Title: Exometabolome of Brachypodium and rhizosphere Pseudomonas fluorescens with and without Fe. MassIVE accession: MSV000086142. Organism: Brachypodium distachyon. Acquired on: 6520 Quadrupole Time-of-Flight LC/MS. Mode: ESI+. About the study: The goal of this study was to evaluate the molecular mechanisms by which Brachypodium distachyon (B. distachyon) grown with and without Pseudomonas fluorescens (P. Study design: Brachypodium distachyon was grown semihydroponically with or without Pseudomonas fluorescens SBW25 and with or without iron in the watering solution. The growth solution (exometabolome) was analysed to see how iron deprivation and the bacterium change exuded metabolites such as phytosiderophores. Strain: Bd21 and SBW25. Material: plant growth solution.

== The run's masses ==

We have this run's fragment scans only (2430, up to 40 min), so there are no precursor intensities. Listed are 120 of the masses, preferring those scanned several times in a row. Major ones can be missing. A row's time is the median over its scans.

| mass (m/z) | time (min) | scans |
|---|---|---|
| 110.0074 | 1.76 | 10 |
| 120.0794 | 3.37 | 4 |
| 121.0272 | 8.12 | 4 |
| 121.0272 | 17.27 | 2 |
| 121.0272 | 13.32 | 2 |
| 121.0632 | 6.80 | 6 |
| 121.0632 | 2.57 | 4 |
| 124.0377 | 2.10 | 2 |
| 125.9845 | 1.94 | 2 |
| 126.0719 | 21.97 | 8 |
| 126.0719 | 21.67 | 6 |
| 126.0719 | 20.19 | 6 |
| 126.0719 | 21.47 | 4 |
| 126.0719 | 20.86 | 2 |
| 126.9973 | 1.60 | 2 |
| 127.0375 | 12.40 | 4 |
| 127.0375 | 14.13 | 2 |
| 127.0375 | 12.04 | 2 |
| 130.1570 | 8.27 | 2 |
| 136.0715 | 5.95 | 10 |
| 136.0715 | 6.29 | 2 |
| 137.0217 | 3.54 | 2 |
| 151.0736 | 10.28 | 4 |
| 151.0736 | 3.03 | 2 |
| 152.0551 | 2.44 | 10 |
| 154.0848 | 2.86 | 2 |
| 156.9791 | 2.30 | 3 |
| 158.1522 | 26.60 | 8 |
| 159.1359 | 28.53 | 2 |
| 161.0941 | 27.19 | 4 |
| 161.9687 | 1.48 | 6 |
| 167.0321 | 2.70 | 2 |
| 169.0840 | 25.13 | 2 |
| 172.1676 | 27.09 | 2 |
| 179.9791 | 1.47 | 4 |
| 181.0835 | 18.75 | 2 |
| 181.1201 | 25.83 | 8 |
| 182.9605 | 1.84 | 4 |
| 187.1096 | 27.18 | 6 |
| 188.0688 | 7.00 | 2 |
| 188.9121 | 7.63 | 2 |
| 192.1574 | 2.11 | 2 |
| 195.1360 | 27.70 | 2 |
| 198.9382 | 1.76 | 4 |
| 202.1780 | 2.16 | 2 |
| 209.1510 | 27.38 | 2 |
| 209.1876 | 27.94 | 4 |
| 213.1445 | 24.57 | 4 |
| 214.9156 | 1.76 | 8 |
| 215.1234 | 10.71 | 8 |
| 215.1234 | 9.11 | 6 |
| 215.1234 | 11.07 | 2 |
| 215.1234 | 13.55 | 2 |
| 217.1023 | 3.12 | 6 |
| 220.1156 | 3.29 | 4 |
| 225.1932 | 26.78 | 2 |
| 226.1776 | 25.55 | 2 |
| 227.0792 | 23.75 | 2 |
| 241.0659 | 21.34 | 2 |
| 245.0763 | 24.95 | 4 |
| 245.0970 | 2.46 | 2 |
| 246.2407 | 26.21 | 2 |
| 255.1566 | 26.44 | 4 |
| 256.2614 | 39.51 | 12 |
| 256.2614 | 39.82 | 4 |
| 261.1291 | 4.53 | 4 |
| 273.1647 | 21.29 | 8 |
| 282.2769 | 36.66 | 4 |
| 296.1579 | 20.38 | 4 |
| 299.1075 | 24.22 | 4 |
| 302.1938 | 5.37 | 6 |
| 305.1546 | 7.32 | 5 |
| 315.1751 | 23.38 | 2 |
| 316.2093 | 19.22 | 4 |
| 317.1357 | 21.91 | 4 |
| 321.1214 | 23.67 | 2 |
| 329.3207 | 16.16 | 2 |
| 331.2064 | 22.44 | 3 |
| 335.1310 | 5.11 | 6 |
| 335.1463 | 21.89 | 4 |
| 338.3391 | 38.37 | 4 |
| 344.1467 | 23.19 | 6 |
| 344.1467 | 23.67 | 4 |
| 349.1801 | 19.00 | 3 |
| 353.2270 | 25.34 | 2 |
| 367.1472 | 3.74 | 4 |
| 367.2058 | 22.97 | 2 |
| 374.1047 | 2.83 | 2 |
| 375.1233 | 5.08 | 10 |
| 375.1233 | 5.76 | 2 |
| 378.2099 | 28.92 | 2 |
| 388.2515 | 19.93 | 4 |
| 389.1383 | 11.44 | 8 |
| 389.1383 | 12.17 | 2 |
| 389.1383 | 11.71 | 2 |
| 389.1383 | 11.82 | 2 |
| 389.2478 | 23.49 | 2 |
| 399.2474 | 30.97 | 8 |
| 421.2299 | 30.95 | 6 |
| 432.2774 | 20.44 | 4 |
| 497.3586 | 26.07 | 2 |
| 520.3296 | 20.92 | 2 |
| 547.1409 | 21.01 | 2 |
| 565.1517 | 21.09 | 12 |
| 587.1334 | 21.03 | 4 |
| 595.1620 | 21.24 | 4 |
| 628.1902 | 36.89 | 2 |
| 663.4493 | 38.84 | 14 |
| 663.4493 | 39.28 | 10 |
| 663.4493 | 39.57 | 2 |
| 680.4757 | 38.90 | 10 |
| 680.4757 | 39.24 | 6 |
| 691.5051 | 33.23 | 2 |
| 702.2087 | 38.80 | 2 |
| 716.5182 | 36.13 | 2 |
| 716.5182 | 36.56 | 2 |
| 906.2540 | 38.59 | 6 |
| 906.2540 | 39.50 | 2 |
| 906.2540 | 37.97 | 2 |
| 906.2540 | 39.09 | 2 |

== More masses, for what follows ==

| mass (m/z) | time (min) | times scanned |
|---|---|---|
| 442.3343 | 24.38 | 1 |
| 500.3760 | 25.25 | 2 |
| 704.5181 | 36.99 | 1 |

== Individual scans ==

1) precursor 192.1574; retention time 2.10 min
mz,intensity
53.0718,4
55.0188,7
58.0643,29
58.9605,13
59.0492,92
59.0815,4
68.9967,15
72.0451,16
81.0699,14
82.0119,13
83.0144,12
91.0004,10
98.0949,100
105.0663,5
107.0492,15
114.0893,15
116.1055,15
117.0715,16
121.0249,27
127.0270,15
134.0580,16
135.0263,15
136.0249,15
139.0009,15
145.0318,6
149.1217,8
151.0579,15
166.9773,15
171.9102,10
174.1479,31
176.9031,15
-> C9H22NO3+; most likely C9H21NO3 as [M+H]+. No structure assigned. Estimated probability 0.90.
Assigned peaks: 174.1479 C9H20NO2+ (loss of H2O); 116.1055 C6H14NO+ (loss of C3H8O2); 114.0893 C6H12NO+; 98.0949 C6H12N+; 81.0699 C6H9+; 59.0492 C3H7O+; 58.0643 C3H8N+
Possible structures for C9H21NO3 [M+H]+ (probability): Triisopropanolamine, CC(O)CN(CC(C)O)CC(C)O (0.32); none of these (0.68)

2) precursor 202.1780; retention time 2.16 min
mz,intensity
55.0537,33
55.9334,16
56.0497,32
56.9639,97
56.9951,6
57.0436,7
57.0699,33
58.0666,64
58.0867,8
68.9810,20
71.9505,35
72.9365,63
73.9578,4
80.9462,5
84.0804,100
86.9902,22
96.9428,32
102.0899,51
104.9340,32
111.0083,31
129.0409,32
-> C11H24NO2+; most likely C11H23NO2 as [M+H]+. No structure assigned. Much of the strong signal is not assigned to this ion.

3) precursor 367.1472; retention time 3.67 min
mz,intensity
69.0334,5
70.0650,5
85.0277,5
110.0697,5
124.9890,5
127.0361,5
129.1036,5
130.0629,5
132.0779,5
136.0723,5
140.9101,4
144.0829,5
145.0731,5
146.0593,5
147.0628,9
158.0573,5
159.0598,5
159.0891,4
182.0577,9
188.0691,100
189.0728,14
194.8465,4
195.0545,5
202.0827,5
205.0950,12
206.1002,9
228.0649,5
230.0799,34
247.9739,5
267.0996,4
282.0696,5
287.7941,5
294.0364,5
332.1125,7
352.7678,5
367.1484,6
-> C17H23N2O7+; most likely C17H22N2O7 as [M+H]+. No structure assigned. A better scan would help confirm this. Estimated probability 0.92.
Assigned peaks: 367.1484 C17H23N2O7+ precursor; 230.0799 C13H12NO3+; 206.1002 C8H16NO5+; 205.0950 C11H13N2O2+; 195.0545 C12H7N2O+; 188.0691 C11H10NO2+; 182.0577 C12H8NO+; 146.0593 C9H8NO+; 85.0277 C4H5O2+; 70.0650 C4H8N+; 69.0334 C4H5O+
Possible structures for C17H22N2O7 [M+H]+ (probability): O=C(O)C(Cc1c[nH]c2ccccc12)NC1OC(CO)C(O)C(O)C1O (0.04); 1-beta-D-Glucopyranosyl-L-tryptophan, NC(Cc1cn(C2OC(CO)C(O)C(O)C2O)c2ccccc12)C(=O)O (0.03); N-(1-Deoxy-1-fructosyl)tryptophan, O=C(O)C(Cc1c[nH]c2ccccc12)NCC1(O)OC(CO)C(O)C1O (0.03); NC(Cc1c[nH]c2ccccc12)C(=O)OCC1OC(O)C(O)C(O)C1O (0.03); none of these (0.87)

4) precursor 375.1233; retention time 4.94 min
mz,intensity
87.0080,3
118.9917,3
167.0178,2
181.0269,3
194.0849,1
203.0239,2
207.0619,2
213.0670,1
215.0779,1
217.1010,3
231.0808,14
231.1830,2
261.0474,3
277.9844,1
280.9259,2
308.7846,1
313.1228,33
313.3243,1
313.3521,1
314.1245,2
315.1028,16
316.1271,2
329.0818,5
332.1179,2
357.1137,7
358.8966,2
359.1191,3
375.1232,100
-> C14H24NaO10+; most likely C14H24O10 as [M+Na]+. No structure assigned. Estimated probability 0.93.
Assigned peaks: 375.1232 C14H24NaO10+ precursor; 357.1137 C14H22NaO9+ (loss of H2O); 329.0818 C12H18NaO9+ (loss of C2H6O); 315.1028 C12H20NaO8+ (loss of C2H4O2); 313.1228 C13H22NaO7+ (loss of CH2O3); 231.0808 C8H16NaO6+; 207.0619 C9H12NaO4+; 167.0178 C4H7O7+; 87.0080 C3H3O3+
Possible structures for C14H24O10 [M+Na]+ (probability): CCOC1OC(COC(=O)CC(C)(O)CC(=O)O)C(O)C(O)C1O (0.11); CCOC1OC(CO)C(OC(=O)CC(C)(O)CC(=O)O)C(O)C1O (0.03); none of these (0.86)

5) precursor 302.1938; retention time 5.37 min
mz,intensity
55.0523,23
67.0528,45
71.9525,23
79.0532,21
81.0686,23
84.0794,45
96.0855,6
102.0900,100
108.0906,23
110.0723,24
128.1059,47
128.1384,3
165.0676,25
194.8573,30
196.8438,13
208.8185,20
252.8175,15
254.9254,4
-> C15H28NO5+; most likely C15H27NO5 as [M+H]+. No structure assigned. Estimated probability 0.80.
Assigned peaks: 165.0676 C13H9+; 128.1059 C7H14NO+; 102.0900 C5H12NO+; 84.0794 C5H10N+; 81.0686 C6H9+; 79.0532 C6H7+; 67.0528 C5H7+
Possible structures for C15H27NO5 [M+H]+ (probability): CC1(C)CC(OC(=O)CCC(=O)O)CC(C)(C)N1CCO (0.13); CCON1C(C)(C)CC(OC(=O)CCC(=O)O)CC1(C)C (0.08); none of these (0.79)

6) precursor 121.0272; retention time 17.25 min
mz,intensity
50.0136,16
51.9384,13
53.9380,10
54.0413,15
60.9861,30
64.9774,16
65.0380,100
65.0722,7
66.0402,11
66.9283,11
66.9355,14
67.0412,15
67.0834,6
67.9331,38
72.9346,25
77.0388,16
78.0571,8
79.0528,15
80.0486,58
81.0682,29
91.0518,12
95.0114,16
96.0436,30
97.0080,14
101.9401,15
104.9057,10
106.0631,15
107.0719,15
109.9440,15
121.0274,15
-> C7H5O2+; most likely C7H4O2 as [M+H]+. No structure assigned. Much of the strong signal is not assigned to this ion.

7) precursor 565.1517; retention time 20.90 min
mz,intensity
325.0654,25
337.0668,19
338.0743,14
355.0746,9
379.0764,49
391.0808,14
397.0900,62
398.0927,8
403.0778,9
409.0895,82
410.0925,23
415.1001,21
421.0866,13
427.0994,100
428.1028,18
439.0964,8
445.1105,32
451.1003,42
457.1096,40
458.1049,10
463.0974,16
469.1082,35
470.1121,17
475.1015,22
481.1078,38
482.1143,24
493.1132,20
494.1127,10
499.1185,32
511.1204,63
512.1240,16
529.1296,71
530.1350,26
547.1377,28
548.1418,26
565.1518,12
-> C26H28O14, seen as [M+H]+. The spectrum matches Isoschaftoside, O=c1cc(-c2ccc(O)cc2)oc2c(C3OC(CO)C(O)C(O)C3O)c(O)c(C3OCC(O)C(O)C3O)c(O)c12 (MSI level 2).
Assigned peaks: 565.1518 C26H29O14+ precursor; 529.1296 C26H25O12+ (loss of 2 H2O); 511.1204 C26H23O11+ (loss of 3 H2O); 499.1185 C25H23O11+; 482.1143 C25H22O10+•; 481.1078 C25H21O10+; 469.1082 C24H21O10+; 463.0974 C25H19O9+; 457.1096 C23H21O10+; 451.1003 C24H19O9+; 445.1105 C22H21O10+; 427.0994 C22H19O9+; 421.0866 C23H17O8+; 415.1001 C21H19O9+; 403.0778 C23H15O7+; 397.0900 C21H17O8+; 338.0743 C19H14O6+•; 337.0668 C19H13O6+

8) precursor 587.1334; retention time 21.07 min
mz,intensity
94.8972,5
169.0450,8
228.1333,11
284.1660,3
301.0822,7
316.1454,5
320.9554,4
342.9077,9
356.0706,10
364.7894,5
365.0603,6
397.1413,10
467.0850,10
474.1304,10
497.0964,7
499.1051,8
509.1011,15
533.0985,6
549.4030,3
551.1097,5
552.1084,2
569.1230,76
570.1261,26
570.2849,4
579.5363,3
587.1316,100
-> Elutes with scan 7, and the two masses fit one molecule, C26H28O14, as [M+H]+ there and [M+Na]+ here. From this scan alone: Likely Schaftoside, O=c1cc(-c2ccc(O)cc2)oc2c(C3OCC(O)C(O)C3O)c(O)c(C3OC(CO)C(O)C(O)C3O)c(O)c12 or a close isomer (C26H28O14, [M+Na]+). Estimated probability 0.80.
Assigned peaks: 587.1316 C26H28NaO14+ precursor; 569.1230 C26H26NaO13+ (loss of H2O); 499.1051 C21H23O14+ (loss of C5H5Na); 474.1304 C20H26O13+•; 169.0450 C6H10NaO4+
Possible structures for C26H28O14 [M+Na]+ (probability): Schaftoside, O=c1cc(-c2ccc(O)cc2)oc2c(C3OCC(O)C(O)C3O)c(O)c(C3OC(CO)C(O)C(O)C3O)c(O)c12 (0.14); Isoschaftoside, O=c1cc(-c2ccc(O)cc2)oc2c(C3OC(CO)C(O)C(O)C3O)c(O)c(C3OCC(O)C(O)C3O)c(O)c12 (0.05); Apigenin 6-C-glucoside 8-C-arabinoside, O=c1cc(-c2ccc(O)cc2)oc2c(C3OC(CO)C(O)C3O)c(O)c(C3OC(CO)C(O)C(O)C3O)c(O)c12 (0.04); O=c1c(C2OCC(O)C(O)C2O)c(-c2ccc(O)cc2)oc2cc(O)c(C3OC(CO)C(O)C(O)C3O)c(O)c12 (0.04); none of these (0.73)

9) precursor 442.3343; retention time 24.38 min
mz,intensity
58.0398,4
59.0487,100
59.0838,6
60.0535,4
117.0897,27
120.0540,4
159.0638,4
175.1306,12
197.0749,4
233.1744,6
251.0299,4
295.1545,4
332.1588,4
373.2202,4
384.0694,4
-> Likely PPG (7), CC(O)COC(C)COC(C)COC(C)COC(C)COC(C)COC(C)CO (C21H44O8, [M+NH4]+). A better scan would help confirm this. Estimated probability 0.87.
Assigned peaks: 175.1306 C9H19O3+; 117.0897 C6H13O2+; 59.0487 C3H7O+
Possible structures for C21H44O8 [M+NH4]+ (probability): PPG (7), CC(O)COC(C)COC(C)COC(C)COC(C)COC(C)COC(C)CO (0.87); none of these (0.13)

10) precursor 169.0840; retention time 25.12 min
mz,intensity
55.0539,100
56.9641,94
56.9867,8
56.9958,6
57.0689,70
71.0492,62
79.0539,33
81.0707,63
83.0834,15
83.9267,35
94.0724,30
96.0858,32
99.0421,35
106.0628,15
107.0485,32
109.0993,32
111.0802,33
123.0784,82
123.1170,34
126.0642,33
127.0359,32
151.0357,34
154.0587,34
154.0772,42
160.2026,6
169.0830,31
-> C9H13O3+; most likely C9H12O3 as [M+H]+. No structure assigned.

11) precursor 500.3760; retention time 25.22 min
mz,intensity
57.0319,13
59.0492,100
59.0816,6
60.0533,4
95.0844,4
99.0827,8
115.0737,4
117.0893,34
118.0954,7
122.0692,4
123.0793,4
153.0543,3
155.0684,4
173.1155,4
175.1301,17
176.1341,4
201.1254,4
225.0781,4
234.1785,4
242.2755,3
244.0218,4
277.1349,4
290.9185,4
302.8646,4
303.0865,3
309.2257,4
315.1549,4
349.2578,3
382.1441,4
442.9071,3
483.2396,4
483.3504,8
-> Tentatively PPG (8), CC(O)COC(C)COC(C)COC(C)COC(C)COC(C)COC(C)COC(C)CO (C24H50O9, [M+NH4]+). Estimated probability 0.68.
Assigned peaks: 483.3504 C24H51O9+ (loss of NH3); 123.0793 C8H11O+; 117.0893 C6H13O2+; 115.0737 C6H11O2+; 59.0492 C3H7O+
Possible structures for C24H50O9 [M+NH4]+ (probability): PPG (8), CC(O)COC(C)COC(C)COC(C)COC(C)COC(C)COC(C)COC(C)CO (0.68); CC(O)COC(C)COC(C)COC(C)COCC(C)OCC(C)OCC(C)OCC(C)O (0.06); none of these (0.26)

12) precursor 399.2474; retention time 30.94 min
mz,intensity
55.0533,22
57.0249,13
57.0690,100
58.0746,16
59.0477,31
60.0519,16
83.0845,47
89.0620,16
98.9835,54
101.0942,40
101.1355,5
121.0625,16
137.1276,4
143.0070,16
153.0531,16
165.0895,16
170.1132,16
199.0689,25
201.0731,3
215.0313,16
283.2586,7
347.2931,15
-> Formula C18H39O7P, ion [M+H]+. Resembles Tri(butoxyethyl)phosphate (CCCCOCCOP(=O)(OCCOCCCC)OCCOCCCC) but not peak for peak; possibly an isomer.
Assigned peaks: 101.0942 C6H13O+; 98.9835 H4O4P+; 83.0845 C6H11+; 59.0477 C3H7O+; 57.0690 C4H9+; 55.0533 C4H7+

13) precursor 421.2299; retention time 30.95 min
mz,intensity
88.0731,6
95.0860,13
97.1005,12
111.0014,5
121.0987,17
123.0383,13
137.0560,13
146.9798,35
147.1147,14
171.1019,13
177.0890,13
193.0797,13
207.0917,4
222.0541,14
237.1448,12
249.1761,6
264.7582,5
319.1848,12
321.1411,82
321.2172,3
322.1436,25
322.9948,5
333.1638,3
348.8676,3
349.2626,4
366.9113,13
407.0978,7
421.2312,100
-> Elutes with scan 12, and together they fit one molecule, C18H39O7P, as [M+H]+ there and [M+Na]+ here. Tentatively Tri(butoxyethyl)phosphate, CCCCOCCOP(=O)(OCCOCCCC)OCCOCCCC (C18H39O7P, [M+Na]+). Estimated probability 0.67. Class: Organic phosphoric acids and derivatives.
Assigned peaks: 421.2312 C18H39NaO7P+ precursor; 321.1411 C12H27NaO6P+; 177.0890 C11H13O2+; 147.1147 C11H15+; 146.9798 C2H5NaO4P+; 97.1005 C7H13+
Possible structures for C18H39O7P [M+Na]+ (probability): Tri(butoxyethyl)phosphate, CCCCOCCOP(=O)(OCCOCCCC)OCCOCCCC (0.67); none of these (0.33)

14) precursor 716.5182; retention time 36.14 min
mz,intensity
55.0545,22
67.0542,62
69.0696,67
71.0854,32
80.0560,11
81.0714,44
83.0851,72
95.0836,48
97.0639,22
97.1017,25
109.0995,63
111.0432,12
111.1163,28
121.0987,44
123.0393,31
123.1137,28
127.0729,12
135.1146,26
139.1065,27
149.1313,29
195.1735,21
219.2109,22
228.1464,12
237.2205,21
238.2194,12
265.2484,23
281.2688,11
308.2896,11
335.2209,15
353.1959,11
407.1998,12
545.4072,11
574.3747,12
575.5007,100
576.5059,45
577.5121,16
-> phosphatidylethanolamine; PE 34:2; C39H74NO8P; [M+H]+. Only the total of carbons and double bonds is known.
Assigned peaks: 575.5007 C37H67O4+; 353.1959 C22H27NO3+•; 237.2205 C16H29O+; 195.1735 C13H23O+; 149.1313 C11H17+; 111.1163 C8H15+; 111.0432 C6H7O2+; 109.0995 C8H13+; 97.0639 C6H9O+; 83.0851 C6H11+; 71.0854 C5H11+; 69.0696 C5H9+; 67.0542 C5H7+; 55.0545 C4H7+

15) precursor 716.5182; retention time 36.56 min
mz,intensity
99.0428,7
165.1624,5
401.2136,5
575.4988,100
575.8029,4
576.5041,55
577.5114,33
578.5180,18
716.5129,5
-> Lipid: PE 34:2 (C39H74NO8P, [M+H]+).
Assigned peaks: 716.5129 C39H75NO8P+ precursor; 577.5114 C37H69O4+; 576.5041 C33H71NO4P+; 575.4988 C37H67O4+; 165.1624 C12H21+; 99.0428 C5H7O2+

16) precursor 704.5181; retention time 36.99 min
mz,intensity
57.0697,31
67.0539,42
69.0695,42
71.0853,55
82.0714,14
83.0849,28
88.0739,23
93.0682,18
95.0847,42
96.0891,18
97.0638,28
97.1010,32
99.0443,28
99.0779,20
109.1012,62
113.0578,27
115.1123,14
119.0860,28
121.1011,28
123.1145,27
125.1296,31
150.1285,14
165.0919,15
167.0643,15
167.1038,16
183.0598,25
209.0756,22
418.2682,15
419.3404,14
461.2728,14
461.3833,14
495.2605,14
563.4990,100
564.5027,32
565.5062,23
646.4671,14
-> PE 33:1, C38H74NO8P, [M+H]+; phosphatidylethanolamine by its class-specific fragments.
Assigned peaks: 563.4990 C36H67O4+; 461.3833 C29H51NO3+•; 418.2682 C21H41NO5P+; 121.1011 C9H13+; 113.0578 C6H9O2+; 109.1012 C8H13+; 99.0443 C5H7O2+; 97.1010 C7H13+; 97.0638 C6H9O+; 95.0847 C7H11+; 93.0682 C7H9+; 88.0739 C4H10NO+; 83.0849 C6H11+; 71.0853 C5H11+; 69.0695 C5H9+; 67.0539 C5H7+; 57.0697 C4H9+

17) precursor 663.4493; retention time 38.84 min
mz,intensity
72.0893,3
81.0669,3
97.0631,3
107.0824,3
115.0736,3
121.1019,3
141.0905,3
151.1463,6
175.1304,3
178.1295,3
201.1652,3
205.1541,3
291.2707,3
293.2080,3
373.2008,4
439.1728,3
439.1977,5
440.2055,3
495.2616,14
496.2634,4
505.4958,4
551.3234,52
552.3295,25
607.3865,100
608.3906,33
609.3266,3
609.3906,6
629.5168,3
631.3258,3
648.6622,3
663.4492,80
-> [M+H]+ of C42H63O4P. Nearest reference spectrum Tris(2,4-di-tert-butylphenyl)phosphate, CC(C)(C)c1ccc(OP(=O)(Oc2ccc(C(C)(C)C)cc2C(C)(C)C)Oc2ccc(C(C)(C)C)cc2C(C)(C)C)c(C(C)(C)C)c1; the fit is partial, so an isomer is as likely.
Assigned peaks: 663.4492 C42H64O4P+ precursor; 607.3865 C38H56O4P+ (loss of C4H8)

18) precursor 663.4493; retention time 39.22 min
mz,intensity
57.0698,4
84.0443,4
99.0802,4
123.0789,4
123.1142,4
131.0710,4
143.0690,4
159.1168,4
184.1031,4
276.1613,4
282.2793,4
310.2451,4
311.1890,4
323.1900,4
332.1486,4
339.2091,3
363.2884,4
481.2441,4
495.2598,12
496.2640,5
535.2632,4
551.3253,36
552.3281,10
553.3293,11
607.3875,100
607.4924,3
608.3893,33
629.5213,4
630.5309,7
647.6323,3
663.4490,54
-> Likely Tris(2,4-di-tert-butylphenyl)phosphate, CC(C)(C)c1ccc(OP(=O)(Oc2ccc(C(C)(C)C)cc2C(C)(C)C)Oc2ccc(C(C)(C)C)cc2C(C)(C)C)c(C(C)(C)C)c1 (C42H63O4P, [M+H]+). Estimated probability 0.84. Class: Organic phosphoric acids and derivatives.
Assigned peaks: 663.4490 C42H64O4P+ precursor; 607.3875 C38H56O4P+ (loss of C4H8); 551.3253 C34H48O4P+; 495.2598 C30H40O4P+
Possible structures for C42H63O4P [M+H]+ (probability): Tris(2,4-di-tert-butylphenyl)phosphate, CC(C)(C)c1ccc(OP(=O)(Oc2ccc(C(C)(C)C)cc2C(C)(C)C)Oc2ccc(C(C)(C)C)cc2C(C)(C)C)c(C(C)(C)C)c1 (0.84); none of these (0.16)

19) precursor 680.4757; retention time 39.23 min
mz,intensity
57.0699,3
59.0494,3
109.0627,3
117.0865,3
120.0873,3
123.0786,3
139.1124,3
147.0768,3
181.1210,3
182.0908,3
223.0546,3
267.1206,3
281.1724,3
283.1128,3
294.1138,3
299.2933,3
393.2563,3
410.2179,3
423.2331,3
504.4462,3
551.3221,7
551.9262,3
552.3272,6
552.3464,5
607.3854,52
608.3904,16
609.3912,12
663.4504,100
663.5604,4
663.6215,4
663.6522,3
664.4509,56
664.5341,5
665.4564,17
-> Elutes with scan 18, and the two masses fit one molecule, C42H63O4P, as [M+H]+ there and [M+NH4]+ here. Tentatively Tris(2,4-di-tert-butylphenyl)phosphate, CC(C)(C)c1ccc(OP(=O)(Oc2ccc(C(C)(C)C)cc2C(C)(C)C)Oc2ccc(C(C)(C)C)cc2C(C)(C)C)c(C(C)(C)C)c1 (C42H63O4P, [M+NH4]+). Estimated probability 0.63.
Assigned peaks: 663.4504 C42H64O4P+ (loss of NH3); 609.3912 C37H56NO4P+•; 607.3854 C38H56O4P+ (loss of C4H11N); 551.3221 C34H48O4P+
Possible structures for C42H63O4P [M+NH4]+ (probability): Tris(2,4-di-tert-butylphenyl)phosphate, CC(C)(C)c1ccc(OP(=O)(Oc2ccc(C(C)(C)C)cc2C(C)(C)C)Oc2ccc(C(C)(C)C)cc2C(C)(C)C)c(C(C)(C)C)c1 (0.63); none of these (0.37)

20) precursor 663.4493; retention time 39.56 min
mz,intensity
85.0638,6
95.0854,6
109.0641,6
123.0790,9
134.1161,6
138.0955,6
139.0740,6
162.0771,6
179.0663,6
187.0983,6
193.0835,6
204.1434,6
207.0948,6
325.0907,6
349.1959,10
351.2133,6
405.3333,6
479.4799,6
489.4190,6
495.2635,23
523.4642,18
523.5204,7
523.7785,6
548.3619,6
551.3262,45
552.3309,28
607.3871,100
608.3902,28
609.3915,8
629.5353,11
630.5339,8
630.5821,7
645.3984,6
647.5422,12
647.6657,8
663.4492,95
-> C42H64O4P+; most likely C42H63O4P as [M+H]+. No structure assigned. Estimated probability 0.81.
Assigned peaks: 663.4492 C42H64O4P+ precursor; 607.3871 C38H56O4P+ (loss of C4H8); 552.3309 C34H49O4P+•; 551.3262 C34H48O4P+; 495.2635 C30H40O4P+; 123.0790 C8H11O+; 109.0641 C7H9O+; 95.0854 C7H11+; 85.0638 C5H9O+
Possible structures for C42H63O4P [M+H]+ (probability): Tris(2,4-di-tert-butylphenyl)phosphate, CC(C)(C)c1ccc(OP(=O)(Oc2ccc(C(C)(C)C)cc2C(C)(C)C)Oc2ccc(C(C)(C)C)cc2C(C)(C)C)c(C(C)(C)C)c1 (0.37); none of these (0.63)

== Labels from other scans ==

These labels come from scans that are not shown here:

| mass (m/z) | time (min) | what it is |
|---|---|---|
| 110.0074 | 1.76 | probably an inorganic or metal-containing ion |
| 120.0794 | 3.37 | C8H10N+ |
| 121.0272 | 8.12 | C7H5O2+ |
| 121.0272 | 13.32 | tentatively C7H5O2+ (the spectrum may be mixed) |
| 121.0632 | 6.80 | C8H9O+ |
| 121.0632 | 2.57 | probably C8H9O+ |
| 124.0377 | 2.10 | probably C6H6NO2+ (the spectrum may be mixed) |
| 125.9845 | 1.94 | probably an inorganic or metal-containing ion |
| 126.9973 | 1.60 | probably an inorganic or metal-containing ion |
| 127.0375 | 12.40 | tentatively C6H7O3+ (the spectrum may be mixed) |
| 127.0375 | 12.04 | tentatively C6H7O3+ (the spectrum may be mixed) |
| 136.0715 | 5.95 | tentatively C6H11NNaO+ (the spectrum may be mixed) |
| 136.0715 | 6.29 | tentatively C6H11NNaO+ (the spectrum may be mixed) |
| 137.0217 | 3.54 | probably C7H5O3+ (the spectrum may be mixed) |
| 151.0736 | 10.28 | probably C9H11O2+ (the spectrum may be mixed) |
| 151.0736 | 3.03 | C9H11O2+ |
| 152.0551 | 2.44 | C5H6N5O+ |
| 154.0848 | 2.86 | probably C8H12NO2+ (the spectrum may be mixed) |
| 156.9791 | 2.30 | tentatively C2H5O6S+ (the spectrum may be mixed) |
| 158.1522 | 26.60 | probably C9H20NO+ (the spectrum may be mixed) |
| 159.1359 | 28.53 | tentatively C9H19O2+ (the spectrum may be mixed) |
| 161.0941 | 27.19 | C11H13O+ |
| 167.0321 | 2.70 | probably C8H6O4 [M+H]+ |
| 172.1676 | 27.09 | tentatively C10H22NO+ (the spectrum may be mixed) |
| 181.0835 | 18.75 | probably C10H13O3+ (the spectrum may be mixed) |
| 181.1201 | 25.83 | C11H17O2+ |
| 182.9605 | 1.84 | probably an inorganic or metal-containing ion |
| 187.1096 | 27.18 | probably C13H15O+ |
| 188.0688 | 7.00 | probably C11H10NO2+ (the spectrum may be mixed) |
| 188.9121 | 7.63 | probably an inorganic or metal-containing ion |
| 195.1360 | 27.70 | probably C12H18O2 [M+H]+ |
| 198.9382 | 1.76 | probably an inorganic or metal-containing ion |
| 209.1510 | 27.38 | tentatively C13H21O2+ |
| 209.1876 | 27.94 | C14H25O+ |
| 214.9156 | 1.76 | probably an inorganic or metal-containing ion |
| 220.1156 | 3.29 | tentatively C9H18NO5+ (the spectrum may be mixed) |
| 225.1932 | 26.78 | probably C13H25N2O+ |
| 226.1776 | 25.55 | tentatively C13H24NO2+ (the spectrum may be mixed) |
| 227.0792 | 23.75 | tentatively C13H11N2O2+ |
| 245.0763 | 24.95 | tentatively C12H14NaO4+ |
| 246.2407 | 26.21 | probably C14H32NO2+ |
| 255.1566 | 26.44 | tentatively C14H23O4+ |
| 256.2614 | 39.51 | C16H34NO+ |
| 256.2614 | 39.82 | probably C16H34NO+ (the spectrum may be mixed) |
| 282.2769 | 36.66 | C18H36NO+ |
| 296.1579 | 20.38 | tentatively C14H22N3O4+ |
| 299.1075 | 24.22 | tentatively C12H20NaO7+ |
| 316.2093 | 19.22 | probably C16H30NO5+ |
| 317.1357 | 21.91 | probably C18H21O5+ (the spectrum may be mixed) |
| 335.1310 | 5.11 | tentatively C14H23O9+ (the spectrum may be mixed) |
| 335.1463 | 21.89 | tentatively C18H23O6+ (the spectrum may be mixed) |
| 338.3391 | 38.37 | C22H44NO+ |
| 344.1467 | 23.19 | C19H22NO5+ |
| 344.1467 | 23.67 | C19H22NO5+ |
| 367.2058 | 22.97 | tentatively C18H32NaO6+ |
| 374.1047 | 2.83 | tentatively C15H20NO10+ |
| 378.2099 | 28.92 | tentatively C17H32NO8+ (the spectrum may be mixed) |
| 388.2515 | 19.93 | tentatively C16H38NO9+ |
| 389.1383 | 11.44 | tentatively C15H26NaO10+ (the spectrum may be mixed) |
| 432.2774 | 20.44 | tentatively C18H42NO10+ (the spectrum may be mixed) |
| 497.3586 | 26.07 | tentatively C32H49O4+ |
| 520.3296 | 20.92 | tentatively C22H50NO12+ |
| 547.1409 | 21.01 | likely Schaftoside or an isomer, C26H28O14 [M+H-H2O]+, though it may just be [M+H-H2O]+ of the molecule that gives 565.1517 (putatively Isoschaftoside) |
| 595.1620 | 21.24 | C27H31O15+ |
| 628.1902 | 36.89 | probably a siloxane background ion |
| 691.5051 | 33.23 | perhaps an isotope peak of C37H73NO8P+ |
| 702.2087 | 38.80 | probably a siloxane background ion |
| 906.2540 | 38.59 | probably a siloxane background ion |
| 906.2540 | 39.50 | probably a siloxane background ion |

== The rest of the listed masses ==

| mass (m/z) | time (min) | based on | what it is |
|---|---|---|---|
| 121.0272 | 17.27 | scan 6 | probably C7H4O2 [M+H]+ (the spectrum may be mixed) |
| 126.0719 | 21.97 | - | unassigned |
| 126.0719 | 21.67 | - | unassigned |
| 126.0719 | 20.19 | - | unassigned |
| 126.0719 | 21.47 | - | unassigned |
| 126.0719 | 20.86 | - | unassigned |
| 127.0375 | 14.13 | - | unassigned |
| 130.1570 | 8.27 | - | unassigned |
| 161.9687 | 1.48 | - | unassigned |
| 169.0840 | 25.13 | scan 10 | probably C9H12O3 [M+H]+ |
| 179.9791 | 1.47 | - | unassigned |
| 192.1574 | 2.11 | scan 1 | probably C9H21NO3 [M+H]+ |
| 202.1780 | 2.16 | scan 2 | probably C11H23NO2 [M+H]+ (the spectrum may be mixed) |
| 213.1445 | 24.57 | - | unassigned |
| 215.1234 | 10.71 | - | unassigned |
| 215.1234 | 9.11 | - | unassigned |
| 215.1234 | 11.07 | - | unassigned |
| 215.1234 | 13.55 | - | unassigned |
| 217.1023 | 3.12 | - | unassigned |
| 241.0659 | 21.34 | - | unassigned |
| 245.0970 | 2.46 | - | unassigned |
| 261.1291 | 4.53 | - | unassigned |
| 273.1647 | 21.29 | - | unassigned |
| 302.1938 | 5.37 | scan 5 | probably C15H27NO5 [M+H]+ |
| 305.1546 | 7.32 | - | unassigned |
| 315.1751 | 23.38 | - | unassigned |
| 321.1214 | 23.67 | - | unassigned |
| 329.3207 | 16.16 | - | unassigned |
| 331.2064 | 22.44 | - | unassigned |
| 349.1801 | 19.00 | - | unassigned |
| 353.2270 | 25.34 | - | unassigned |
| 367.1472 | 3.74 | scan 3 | probably C17H22N2O7 [M+H]+ |
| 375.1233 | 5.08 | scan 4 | probably C14H24O10 [M+Na]+ |
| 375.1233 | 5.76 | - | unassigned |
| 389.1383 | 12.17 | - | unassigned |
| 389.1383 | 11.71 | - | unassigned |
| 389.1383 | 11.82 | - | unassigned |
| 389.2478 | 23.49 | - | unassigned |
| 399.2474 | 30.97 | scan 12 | tentatively Tri(butoxyethyl)phosphate or an isomer, C18H39O7P [M+H]+, usually a lab contaminant |
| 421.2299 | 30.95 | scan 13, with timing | probably [M+Na]+ of the molecule that gives 399.2474 (tentatively Tri(butoxyethyl)phosphate or an isomer), usually a lab contaminant |
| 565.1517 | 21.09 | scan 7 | putatively Isoschaftoside, C26H28O14 [M+H]+ |
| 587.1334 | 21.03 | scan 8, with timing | likely Schaftoside or an isomer, C26H28O14 [M+Na]+, though it may just be [M+Na]+ of the molecule that gives 565.1517 (putatively Isoschaftoside) |
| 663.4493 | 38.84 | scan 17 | tentatively Tris(2,4-di-tert-butylphenyl)phosphate or an isomer, C42H63O4P [M+H]+, usually a lab contaminant |
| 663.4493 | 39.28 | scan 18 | likely Tris(2,4-di-tert-butylphenyl)phosphate, C42H63O4P [M+H]+, usually a lab contaminant |
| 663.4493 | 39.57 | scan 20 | probably C42H63O4P [M+H]+ |
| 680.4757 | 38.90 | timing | probably [M+NH4]+ of the molecule that gives 663.4493 (tentatively Tris(2,4-di-tert-butylphenyl)phosphate or an isomer), usually a lab contaminant |
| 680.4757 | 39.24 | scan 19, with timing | probably [M+NH4]+ of the molecule that gives 663.4493 (likely Tris(2,4-di-tert-butylphenyl)phosphate), usually a lab contaminant |
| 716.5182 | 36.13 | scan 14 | PE 34:2, C39H74NO8P [M+H]+ |
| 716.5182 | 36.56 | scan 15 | PE 34:2, C39H74NO8P [M+H]+ |
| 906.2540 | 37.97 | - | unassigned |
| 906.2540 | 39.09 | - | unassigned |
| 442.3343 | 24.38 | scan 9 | likely PPG (7), C21H44O8 [M+NH4]+, usually a lab contaminant |
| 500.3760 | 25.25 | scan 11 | tentatively PPG (8), C24H50O9 [M+NH4]+, usually a lab contaminant |
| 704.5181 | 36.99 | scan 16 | PE 33:1, C38H74NO8P [M+H]+ |

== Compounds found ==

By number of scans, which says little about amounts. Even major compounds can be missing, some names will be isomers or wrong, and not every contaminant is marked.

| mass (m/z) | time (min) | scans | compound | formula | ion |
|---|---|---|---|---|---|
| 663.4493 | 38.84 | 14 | tentatively Tris(2,4-di-tert-butylphenyl)phosphate or an isomer, usually a lab contaminant | C42H63O4P | [M+H]+ |
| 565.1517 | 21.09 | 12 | putatively Isoschaftoside | C26H28O14 | [M+H]+ |
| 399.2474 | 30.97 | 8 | tentatively Tri(butoxyethyl)phosphate or an isomer, usually a lab contaminant | C18H39O7P | [M+H]+ |
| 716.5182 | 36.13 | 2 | PE 34:2 | C39H74NO8P | [M+H]+ |
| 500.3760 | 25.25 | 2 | tentatively PPG (8), usually a lab contaminant | C24H50O9 | [M+NH4]+ |
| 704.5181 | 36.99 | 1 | PE 33:1 | C38H74NO8P | [M+H]+ |
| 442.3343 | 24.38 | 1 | likely PPG (7), usually a lab contaminant | C21H44O8 | [M+NH4]+ |